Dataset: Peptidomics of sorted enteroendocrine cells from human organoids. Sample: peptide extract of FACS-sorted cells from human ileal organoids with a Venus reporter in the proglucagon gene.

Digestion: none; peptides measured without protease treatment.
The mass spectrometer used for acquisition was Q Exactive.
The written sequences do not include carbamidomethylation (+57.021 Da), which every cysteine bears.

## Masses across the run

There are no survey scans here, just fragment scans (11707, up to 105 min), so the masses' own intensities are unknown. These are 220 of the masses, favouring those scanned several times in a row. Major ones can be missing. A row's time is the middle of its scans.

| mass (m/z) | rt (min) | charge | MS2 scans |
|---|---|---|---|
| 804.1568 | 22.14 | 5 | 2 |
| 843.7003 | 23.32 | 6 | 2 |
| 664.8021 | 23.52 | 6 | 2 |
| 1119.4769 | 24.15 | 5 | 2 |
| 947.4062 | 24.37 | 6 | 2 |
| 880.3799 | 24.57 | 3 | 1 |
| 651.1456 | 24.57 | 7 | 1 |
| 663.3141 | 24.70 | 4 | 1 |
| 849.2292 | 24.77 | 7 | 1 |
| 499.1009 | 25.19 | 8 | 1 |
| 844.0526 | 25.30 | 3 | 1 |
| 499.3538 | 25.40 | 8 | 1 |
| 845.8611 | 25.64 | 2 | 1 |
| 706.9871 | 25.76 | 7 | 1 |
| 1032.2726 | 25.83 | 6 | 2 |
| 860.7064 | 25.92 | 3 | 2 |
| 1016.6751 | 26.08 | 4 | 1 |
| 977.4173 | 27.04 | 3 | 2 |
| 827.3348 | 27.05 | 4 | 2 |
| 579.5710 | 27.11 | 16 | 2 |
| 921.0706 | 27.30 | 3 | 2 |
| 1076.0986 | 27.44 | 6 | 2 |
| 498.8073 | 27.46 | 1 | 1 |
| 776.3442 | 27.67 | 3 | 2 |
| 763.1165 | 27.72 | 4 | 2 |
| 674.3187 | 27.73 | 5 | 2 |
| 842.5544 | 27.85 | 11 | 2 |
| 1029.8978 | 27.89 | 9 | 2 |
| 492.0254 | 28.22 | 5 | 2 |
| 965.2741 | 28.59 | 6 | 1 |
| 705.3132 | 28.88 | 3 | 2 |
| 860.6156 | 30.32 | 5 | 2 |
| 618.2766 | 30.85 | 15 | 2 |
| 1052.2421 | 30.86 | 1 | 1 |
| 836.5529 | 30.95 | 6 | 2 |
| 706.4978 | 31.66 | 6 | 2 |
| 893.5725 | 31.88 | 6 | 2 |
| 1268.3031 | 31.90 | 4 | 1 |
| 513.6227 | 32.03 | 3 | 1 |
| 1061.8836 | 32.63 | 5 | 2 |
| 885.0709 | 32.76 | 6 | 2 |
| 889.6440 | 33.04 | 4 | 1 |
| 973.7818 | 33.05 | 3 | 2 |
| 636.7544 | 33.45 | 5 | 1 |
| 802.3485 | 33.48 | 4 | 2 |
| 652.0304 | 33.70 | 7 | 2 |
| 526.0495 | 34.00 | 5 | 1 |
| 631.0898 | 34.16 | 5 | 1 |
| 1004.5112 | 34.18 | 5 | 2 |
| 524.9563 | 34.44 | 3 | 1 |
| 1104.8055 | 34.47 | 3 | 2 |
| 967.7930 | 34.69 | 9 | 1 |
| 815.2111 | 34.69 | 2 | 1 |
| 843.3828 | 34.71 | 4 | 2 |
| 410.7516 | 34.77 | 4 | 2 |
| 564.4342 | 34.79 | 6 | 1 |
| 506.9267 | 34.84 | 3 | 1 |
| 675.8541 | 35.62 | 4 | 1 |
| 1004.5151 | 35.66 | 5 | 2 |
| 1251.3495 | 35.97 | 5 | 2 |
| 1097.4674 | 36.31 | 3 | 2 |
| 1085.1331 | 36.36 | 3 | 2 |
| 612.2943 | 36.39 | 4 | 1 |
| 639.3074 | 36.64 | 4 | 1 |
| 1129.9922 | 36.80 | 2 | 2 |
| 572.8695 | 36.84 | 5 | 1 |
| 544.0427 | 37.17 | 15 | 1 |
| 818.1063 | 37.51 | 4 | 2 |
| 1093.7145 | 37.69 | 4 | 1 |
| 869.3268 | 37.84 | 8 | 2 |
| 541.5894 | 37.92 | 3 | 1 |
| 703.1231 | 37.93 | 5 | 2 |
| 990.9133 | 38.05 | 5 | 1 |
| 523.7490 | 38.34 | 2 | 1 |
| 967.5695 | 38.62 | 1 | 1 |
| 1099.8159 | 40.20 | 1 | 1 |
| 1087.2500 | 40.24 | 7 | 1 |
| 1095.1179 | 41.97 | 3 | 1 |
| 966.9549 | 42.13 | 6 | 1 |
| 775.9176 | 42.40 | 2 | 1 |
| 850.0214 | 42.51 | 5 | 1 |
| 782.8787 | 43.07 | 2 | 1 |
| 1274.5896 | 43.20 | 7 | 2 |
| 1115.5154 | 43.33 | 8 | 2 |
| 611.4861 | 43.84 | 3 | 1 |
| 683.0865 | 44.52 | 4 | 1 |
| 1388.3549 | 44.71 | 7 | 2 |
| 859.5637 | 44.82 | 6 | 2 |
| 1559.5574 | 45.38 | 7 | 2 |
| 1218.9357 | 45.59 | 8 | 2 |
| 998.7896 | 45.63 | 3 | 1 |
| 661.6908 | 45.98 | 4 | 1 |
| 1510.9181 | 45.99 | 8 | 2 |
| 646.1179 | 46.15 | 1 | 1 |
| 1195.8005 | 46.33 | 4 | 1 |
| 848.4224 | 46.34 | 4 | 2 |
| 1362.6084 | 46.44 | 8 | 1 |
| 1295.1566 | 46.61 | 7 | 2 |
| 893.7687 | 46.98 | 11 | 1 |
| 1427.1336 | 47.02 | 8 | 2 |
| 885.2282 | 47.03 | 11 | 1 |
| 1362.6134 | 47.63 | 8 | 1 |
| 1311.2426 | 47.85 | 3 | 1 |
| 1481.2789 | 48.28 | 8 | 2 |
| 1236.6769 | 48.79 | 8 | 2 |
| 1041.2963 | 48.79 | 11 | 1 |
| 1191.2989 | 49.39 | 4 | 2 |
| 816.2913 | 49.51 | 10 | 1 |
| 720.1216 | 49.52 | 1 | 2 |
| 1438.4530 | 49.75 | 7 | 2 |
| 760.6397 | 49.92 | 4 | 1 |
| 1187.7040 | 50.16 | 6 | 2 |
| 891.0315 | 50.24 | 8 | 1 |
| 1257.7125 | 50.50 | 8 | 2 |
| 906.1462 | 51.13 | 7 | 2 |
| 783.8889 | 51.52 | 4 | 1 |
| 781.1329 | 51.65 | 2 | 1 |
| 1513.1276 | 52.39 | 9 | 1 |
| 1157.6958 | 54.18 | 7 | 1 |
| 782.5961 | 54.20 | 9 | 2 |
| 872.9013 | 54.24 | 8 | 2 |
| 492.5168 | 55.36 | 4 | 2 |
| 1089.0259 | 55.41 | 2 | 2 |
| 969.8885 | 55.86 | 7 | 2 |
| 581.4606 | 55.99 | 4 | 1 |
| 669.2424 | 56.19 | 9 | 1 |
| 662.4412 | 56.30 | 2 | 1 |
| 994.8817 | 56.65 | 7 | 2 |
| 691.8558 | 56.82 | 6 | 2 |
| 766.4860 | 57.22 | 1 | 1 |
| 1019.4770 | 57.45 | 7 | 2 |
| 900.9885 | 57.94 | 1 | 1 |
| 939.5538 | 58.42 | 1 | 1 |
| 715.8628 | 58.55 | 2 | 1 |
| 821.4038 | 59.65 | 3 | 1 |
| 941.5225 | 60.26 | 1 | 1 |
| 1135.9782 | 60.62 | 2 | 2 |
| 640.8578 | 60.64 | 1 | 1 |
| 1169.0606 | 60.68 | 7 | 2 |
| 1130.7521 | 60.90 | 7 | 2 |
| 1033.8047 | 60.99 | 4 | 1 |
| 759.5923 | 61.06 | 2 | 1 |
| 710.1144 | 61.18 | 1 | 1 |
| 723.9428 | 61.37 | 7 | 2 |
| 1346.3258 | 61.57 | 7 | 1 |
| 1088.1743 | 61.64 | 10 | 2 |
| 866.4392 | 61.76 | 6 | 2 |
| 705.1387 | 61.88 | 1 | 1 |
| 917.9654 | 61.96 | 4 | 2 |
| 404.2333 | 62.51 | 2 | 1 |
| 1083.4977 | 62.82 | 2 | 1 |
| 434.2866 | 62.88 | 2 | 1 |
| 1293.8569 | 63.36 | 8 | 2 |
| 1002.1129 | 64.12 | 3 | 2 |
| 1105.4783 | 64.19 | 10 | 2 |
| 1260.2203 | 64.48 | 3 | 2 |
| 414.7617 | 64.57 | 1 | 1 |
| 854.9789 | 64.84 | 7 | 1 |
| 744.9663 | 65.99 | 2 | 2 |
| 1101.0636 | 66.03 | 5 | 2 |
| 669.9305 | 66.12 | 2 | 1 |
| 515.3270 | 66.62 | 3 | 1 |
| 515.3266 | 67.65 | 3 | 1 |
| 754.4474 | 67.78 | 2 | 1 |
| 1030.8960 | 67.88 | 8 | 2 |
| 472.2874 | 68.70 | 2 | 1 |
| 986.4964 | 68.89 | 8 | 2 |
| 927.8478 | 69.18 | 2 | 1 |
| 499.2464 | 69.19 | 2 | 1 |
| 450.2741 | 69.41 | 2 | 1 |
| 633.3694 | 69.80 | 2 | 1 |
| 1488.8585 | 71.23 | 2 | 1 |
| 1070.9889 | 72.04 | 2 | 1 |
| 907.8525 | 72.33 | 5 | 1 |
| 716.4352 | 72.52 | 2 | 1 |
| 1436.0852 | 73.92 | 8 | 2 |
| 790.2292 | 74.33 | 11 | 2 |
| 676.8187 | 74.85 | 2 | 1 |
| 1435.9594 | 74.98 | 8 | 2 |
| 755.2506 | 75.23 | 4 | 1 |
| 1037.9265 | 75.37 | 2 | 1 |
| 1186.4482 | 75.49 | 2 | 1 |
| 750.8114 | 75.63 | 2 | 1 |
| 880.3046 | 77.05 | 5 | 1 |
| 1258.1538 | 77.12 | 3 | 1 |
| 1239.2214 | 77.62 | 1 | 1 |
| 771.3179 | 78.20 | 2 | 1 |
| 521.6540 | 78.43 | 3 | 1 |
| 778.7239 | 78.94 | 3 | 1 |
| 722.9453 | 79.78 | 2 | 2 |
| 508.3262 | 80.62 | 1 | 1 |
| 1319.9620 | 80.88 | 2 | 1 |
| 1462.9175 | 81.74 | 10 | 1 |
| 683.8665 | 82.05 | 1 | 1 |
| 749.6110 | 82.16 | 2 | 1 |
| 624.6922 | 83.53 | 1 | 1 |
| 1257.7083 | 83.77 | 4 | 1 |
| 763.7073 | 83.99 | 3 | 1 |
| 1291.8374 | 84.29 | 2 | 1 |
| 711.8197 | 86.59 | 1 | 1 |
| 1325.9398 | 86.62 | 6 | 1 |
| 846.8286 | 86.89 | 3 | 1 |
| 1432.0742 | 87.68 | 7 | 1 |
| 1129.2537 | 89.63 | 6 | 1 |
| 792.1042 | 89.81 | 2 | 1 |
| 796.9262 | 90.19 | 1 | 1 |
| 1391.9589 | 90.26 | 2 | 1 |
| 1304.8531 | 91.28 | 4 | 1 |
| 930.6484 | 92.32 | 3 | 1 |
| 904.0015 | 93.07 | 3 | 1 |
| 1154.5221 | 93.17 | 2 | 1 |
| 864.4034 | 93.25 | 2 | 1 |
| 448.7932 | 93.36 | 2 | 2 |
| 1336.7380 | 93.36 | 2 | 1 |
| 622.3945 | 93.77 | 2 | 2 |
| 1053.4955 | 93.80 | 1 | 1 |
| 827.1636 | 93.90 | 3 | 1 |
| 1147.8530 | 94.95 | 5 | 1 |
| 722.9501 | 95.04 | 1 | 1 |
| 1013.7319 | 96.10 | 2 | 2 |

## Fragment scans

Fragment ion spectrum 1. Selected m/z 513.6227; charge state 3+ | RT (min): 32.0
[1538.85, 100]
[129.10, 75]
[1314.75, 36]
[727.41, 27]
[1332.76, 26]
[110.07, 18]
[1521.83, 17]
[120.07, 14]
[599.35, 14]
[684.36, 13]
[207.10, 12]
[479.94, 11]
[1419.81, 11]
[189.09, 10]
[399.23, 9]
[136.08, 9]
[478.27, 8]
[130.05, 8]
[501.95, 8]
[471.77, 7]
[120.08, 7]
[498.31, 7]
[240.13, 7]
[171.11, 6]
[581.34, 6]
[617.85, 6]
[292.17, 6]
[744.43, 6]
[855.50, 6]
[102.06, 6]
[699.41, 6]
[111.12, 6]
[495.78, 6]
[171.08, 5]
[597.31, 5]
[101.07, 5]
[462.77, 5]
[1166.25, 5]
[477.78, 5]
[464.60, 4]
Match: (+42.01)-SIRVTQKSYKVST
Confidence: 99%
Annotation: 101.07 -> imm(Q); 102.06 -> a1; 120.07 -> y1; 130.05 -> b1; 136.08 -> imm(Y); 189.09 -> y2-H2O; 207.10 -> y2; 292.17 -> YK internal; 399.23 -> b3; 462.77 -> b8-H2O++; 471.77 -> b8++; 478.27 -> SYKV internal; 498.31 -> b4; 581.34 -> b5-H2O; 597.31 -> y5; 599.35 -> b5; 684.36 -> y6; 727.41 -> b6; 855.50 -> b7; 1314.75 -> b11-H2O; 1332.76 -> b11; 1419.81 -> b12; 1538.85 -> precursor

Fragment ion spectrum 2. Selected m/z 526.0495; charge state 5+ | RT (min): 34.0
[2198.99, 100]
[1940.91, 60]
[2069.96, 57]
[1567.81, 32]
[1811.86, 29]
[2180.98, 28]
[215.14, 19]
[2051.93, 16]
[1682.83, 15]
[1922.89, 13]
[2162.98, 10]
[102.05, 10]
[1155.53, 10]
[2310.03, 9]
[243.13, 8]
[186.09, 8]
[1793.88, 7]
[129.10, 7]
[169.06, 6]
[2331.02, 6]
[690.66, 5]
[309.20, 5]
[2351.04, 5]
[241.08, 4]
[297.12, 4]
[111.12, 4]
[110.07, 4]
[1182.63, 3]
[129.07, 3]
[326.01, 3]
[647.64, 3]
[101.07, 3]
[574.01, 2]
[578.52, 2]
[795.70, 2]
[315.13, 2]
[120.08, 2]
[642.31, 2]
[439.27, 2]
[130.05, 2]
Match: LEGQEEEEDNRDSSMKLSFRAR
Confidence: 90%
Annotation: 101.07 -> imm(Q); 102.05 -> imm(E); 120.08 -> imm(F); 186.09 -> GQ internal; 215.14 -> a2; 243.13 -> b2; 297.12 -> EGQ-H2O internal; 315.13 -> EGQ internal; 439.27 -> y7++; 647.64 -> y16+++; 690.66 -> y17+++; 1155.53 -> y19-NH3++; 1182.63 -> y10; 1567.81 -> y13; 1682.83 -> y14; 1793.88 -> y15-H2O; 1811.86 -> y15; 1922.89 -> y16-H2O; 1940.91 -> y16; 2051.93 -> y17-H2O; 2069.96 -> y17; 2180.98 -> y18-H2O; 2198.99 -> y18; 2310.03 -> y19-NH3

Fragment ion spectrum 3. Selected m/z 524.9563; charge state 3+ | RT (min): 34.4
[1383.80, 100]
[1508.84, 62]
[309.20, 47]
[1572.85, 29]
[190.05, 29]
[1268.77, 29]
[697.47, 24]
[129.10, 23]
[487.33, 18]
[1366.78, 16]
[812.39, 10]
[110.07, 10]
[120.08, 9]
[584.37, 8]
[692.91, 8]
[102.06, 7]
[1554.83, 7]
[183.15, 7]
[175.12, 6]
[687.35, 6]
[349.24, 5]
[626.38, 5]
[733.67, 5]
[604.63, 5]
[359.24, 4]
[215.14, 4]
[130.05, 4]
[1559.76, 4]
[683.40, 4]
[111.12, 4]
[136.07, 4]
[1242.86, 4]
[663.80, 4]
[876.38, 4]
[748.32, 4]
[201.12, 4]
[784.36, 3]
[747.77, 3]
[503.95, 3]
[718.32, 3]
Match: (+42.01)-M(+15.99)DTSRVQPIKLAR
Confidence: 99%
Annotation: 175.12 -> y1; 190.05 -> b1; 349.24 -> y6++; 359.24 -> y3; 487.33 -> y4; 584.37 -> y10++; 626.38 -> y11-NH3++; 683.40 -> y12-H2O++; 697.47 -> y6; 748.32 -> b6; 876.38 -> b7; 1268.77 -> y11; 1366.78 -> y12-NH3; 1383.80 -> y12

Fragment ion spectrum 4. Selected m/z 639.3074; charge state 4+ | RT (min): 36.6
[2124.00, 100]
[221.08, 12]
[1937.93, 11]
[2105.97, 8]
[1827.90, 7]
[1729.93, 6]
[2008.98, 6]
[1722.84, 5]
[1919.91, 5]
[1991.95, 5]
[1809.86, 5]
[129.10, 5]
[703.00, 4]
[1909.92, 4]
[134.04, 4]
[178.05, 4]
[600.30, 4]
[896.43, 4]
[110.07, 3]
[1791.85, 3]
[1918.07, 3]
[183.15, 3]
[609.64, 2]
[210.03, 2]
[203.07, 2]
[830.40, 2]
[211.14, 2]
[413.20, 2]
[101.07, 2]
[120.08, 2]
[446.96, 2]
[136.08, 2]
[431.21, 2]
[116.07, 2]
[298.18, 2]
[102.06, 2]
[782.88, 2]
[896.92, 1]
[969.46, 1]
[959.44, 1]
Match: RSLQDTEEKSRSFSASQADPLSD
Confidence: 99%
Annotation: 101.07 -> imm(Q); 102.06 -> imm(E); 120.08 -> imm(F); 134.04 -> y1; 183.15 -> PL-CO internal; 203.07 -> y2-H2O; 211.14 -> PL internal; 221.08 -> y2; 298.18 -> PLS internal; 413.20 -> y4-H2O; 431.21 -> y4; 600.30 -> b5; 782.88 -> b13++; 830.40 -> b7; 896.43 -> b16-H2O++; 896.92 -> b16-NH3++; 959.44 -> b8; 969.46 -> b17++; 1722.84 -> b15; 1791.85 -> b16-H2O; 1809.86 -> b16; 1919.91 -> b17-H2O; 1937.93 -> b17; 1991.95 -> b18-NH3; 2008.98 -> b18; 2105.97 -> b19-H2O; 2124.00 -> b19

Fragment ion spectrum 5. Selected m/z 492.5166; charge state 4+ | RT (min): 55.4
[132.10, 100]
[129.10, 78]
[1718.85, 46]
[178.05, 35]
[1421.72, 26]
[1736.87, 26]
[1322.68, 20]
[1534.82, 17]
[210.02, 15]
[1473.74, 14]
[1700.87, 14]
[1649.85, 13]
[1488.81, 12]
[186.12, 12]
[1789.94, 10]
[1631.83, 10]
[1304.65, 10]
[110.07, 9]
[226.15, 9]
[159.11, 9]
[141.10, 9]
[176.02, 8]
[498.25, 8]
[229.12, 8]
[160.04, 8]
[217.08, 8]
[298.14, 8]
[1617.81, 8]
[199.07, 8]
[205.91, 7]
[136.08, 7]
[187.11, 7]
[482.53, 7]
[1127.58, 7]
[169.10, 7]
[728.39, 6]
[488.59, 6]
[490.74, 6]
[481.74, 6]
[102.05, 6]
Match: ESVGKGAVHDVKDVLDSVL
Confidence: 99%
Annotation: 102.05 -> a1; 110.07 -> imm(H); 132.10 -> y1; 159.11 -> SV-CO internal; 169.10 -> SV-H2O internal; 186.12 -> GK internal; 187.11 -> SV internal; 199.07 -> b2-H2O; 217.08 -> b2; 229.12 -> LD internal; 298.14 -> b3-H2O; 481.74 -> b10-H2O++; 490.74 -> b10++; 728.39 -> b8; 1304.65 -> b13-H2O; 1322.68 -> b13; 1421.72 -> b14; 1534.82 -> b15; 1631.83 -> b16-H2O; 1649.85 -> b16; 1718.85 -> b17-H2O; 1736.87 -> b17

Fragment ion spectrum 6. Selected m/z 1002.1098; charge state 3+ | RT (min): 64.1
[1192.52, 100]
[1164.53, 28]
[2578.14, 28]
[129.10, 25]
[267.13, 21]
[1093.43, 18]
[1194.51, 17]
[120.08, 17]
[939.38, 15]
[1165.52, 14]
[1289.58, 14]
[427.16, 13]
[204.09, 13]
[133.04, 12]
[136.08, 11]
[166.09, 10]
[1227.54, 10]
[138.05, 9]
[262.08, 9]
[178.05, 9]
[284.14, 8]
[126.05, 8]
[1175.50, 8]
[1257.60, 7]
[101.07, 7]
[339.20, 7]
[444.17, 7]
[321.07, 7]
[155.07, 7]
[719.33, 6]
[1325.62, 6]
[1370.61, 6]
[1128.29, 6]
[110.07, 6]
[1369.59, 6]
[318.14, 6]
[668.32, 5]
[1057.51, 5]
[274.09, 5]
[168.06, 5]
Match: CCFDSRIPGVPWCFKPLQEAECTF
Confidence: 90%
Annotation: 101.07 -> imm(Q); 120.08 -> imm(F); 133.04 -> a1; 166.09 -> y1; 262.08 -> CT internal; 267.13 -> y2; 284.14 -> PW internal; 321.07 -> b2; 339.20 -> PLQ internal; 427.16 -> y3; 444.17 -> PWC internal; 668.32 -> PLQEAE internal; 719.33 -> PWCFK internal; 939.38 -> b7; 1192.52 -> b10; 1369.59 -> b22++; 2578.14 -> b21

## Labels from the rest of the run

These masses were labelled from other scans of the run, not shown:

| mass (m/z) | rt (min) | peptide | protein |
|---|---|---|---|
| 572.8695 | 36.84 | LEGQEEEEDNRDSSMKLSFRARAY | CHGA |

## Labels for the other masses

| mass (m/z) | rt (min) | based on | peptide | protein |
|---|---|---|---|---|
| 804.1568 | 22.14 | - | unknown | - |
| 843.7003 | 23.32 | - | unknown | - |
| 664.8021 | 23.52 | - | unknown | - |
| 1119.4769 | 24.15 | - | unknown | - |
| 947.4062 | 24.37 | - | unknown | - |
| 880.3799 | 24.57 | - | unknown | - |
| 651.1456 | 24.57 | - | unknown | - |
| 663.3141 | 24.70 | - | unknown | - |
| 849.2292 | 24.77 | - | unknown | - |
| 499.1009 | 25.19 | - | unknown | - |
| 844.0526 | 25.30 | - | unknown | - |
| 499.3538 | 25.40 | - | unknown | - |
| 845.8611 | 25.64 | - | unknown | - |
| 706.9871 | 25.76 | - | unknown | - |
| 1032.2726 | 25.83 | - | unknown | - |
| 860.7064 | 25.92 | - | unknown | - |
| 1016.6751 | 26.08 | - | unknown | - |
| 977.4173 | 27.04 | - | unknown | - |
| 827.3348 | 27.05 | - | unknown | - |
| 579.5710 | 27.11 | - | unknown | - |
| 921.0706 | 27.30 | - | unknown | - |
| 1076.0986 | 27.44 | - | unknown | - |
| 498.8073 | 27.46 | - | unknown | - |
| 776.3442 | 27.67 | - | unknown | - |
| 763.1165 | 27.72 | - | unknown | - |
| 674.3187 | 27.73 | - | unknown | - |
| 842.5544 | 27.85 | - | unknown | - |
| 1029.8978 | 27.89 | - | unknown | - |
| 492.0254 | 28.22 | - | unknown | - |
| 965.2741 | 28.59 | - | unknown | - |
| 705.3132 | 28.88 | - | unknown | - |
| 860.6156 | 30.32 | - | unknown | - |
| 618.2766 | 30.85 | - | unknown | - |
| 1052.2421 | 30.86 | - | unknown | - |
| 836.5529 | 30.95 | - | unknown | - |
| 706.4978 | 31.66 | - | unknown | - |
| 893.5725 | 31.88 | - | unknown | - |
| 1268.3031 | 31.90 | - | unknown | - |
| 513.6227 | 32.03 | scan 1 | (+42.01)-SIRVTQKSYKVST | KRT8 (or a close relative) |
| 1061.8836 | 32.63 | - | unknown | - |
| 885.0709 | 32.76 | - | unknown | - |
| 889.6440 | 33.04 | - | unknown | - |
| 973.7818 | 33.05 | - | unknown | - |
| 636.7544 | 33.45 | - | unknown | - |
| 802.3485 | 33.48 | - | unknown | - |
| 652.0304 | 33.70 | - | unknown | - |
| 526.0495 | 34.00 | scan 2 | LEGQEEEEDNRDSSMKLSFRAR | CHGA |
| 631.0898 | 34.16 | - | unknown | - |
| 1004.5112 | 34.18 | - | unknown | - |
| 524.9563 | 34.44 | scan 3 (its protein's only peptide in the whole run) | (+42.01)-M(+15.99)DTSRVQPIKLAR | RPS28 (rests on one peptide) |
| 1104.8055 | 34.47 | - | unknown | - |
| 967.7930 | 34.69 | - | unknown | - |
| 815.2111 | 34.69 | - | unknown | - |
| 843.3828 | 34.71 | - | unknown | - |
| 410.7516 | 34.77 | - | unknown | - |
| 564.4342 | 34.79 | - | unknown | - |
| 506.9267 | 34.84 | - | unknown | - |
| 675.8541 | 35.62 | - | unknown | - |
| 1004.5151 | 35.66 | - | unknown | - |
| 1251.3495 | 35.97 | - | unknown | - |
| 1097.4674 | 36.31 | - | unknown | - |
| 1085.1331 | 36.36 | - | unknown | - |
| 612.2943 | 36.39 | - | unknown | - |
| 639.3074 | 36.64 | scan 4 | RSLQDTEEKSRSFSASQADPLSD | GCG |
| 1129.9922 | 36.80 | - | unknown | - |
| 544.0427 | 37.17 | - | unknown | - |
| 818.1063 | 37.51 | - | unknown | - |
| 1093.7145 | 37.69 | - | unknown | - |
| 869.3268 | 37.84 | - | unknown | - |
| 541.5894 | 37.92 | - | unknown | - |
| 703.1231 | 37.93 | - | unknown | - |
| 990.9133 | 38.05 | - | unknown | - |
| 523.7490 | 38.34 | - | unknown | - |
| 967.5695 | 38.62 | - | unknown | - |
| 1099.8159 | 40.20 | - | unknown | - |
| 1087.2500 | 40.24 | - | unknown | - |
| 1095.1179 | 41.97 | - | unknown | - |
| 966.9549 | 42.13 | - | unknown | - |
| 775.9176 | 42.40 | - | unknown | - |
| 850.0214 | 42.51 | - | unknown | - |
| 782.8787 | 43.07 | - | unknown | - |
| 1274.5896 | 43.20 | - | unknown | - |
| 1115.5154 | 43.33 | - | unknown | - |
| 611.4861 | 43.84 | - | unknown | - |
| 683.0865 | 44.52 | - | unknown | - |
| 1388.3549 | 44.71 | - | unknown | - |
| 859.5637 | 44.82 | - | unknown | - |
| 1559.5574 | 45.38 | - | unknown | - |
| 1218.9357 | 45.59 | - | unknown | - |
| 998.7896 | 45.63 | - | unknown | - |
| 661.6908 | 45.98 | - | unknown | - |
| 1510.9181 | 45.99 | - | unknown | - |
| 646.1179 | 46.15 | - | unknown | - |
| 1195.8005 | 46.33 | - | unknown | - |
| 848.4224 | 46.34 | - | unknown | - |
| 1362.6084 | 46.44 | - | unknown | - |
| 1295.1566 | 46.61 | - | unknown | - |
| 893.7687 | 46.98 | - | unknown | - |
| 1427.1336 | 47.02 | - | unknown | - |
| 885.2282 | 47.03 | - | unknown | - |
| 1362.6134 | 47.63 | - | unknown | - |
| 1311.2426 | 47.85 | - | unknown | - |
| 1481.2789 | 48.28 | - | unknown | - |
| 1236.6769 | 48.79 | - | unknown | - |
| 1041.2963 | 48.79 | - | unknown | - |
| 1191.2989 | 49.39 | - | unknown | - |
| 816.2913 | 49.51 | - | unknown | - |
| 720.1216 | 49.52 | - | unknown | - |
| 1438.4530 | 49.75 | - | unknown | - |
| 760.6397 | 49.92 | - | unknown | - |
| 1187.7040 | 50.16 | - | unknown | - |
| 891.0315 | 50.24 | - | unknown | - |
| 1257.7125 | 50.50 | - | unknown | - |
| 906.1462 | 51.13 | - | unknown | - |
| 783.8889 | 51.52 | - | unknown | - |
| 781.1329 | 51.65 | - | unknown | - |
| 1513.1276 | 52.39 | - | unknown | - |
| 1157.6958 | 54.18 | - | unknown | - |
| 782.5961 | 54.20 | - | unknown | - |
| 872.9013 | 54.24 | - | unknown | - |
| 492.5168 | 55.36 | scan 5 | ESVGKGAVHDVKDVLDSVL | DCD, a contaminant |
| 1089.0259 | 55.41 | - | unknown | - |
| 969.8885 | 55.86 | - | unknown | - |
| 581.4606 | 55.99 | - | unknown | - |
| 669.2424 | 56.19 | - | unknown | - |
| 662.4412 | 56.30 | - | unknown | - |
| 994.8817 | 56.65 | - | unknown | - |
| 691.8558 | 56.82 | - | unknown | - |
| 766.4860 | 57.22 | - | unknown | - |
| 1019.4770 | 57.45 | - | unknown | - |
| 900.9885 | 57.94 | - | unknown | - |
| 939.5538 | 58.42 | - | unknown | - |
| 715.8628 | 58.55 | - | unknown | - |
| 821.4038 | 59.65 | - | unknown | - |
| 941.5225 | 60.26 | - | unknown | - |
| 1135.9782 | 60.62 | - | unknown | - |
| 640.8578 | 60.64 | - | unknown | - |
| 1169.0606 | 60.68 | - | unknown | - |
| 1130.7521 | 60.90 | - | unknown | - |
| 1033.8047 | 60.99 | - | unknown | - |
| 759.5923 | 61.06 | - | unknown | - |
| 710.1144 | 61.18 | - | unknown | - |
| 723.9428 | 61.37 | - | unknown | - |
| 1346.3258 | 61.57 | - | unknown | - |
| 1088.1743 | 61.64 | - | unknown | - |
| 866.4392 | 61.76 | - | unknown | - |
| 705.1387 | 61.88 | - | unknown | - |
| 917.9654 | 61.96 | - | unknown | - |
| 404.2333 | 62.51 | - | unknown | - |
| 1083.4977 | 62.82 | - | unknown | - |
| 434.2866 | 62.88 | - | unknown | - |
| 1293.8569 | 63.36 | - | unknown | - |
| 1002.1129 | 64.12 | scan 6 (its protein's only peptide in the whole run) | CCFDSRIPGVPWCFKPLQEAECTF | TFF3 (rests on one peptide) |
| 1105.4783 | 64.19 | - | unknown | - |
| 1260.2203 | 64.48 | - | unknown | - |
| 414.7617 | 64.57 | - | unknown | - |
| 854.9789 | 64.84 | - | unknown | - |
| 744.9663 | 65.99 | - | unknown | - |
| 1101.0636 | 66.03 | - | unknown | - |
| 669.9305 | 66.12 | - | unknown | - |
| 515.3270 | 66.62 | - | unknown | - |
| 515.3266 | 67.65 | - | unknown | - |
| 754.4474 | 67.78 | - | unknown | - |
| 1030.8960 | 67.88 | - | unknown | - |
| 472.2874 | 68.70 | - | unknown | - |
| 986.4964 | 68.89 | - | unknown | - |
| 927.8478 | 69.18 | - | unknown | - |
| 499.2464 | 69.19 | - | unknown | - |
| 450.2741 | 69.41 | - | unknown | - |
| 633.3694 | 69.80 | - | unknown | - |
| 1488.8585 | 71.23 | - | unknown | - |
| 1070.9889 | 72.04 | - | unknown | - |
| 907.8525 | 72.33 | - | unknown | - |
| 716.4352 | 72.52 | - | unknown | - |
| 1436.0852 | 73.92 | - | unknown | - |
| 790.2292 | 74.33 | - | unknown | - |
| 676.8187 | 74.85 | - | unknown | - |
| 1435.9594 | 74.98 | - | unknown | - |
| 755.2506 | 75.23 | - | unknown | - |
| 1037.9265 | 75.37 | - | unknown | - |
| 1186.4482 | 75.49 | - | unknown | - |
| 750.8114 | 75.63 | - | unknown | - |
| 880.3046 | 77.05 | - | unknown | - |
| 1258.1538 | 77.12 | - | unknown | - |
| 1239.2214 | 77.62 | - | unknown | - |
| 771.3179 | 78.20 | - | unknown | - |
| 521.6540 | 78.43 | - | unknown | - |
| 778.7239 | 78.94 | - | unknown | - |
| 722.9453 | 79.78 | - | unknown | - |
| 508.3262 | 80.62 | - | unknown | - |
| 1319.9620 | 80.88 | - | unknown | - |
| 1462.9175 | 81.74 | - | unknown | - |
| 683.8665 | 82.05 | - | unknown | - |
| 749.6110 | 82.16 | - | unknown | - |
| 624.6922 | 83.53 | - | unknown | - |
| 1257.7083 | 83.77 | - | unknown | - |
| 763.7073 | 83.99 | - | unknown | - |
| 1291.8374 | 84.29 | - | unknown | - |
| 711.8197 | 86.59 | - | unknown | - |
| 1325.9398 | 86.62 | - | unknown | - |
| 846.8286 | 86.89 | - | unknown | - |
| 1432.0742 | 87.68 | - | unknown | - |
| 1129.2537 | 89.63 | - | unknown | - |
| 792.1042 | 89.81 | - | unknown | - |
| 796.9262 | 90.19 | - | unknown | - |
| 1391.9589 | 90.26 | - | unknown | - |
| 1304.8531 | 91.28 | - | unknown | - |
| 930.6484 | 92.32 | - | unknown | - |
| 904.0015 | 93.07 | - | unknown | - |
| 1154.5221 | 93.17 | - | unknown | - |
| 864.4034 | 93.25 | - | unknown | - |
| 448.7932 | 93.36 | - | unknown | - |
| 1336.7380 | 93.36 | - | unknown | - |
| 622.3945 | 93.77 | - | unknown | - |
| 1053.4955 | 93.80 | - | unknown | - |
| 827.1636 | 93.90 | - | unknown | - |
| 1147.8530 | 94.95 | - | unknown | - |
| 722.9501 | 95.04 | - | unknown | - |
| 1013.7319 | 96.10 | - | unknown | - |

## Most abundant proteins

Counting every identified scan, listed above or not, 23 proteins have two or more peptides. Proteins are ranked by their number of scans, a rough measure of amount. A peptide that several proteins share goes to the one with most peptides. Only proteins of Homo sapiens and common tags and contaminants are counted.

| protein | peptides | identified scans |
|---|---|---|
| Chromogranin-A (CHGA, P10645) | 45 | 88 |
| Dermcidin (DCD, P81605), a common contaminant | 32 | 44 |
| Pro-glucagon (GCG, P01275) | 25 | 40 |
| Peptide YY (PYY, P10082) | 10 | 21 |
| Neurotensin/neuromedin N (NTS, P30990) | 2 | 10 |
| Thymosin beta-4 (TMSB4X, P62328) | 4 | 5 |
| Neuroendocrine convertase 1 (PCSK1, P29120) | 3 | 5 |
| Pancreatic polypeptide prohormone (PPY, P01298) | 3 | 5 |
| Keratin, type I cytoskeletal 9 (KRT9, P35527), a common contaminant | 4 | 4 |
| Keratin, type II cytoskeletal 8 (KRT8, P05787) | 4 | 4 |
| Albumin (ALB, P02769, Bos taurus), a common contaminant | 4 | 4 |
| Antileukoproteinase (SLPI, P03973) | 2 | 4 |
| ProSAAS (PCSK1N, Q9UHG2) | 3 | 3 |
| Neutrophil defensin 1 (DEFA1, P59665) | 3 | 3 |
| Alpha-2-HS-glycoprotein (AHSG, P12763, Bos taurus), a common contaminant | 3 | 3 |
| Neuroendocrine protein 7B2 (SCG5, P05408) | 2 | 3 |
| Glyceraldehyde-3-phosphate dehydrogenase (GAPDH, P04406) | 2 | 3 |
| Cystatin-C (CST3, P01034) | 2 | 3 |
| Gamma-glutamyl hydrolase (GGH, Q92820) | 2 | 3 |
| Beta-1,3-N-acetylglucosaminyltransferase lunatic fringe (LFNG, Q8NES3) | 2 | 2 |
| Secretogranin-1 (CHGB, P05060) | 2 | 2 |
| Fibrinogen alpha chain (FGA, P02671) | 2 | 2 |
| Keratin, type II cytoskeletal 1 (KRT1, P04264), a common contaminant | 2 | 2 |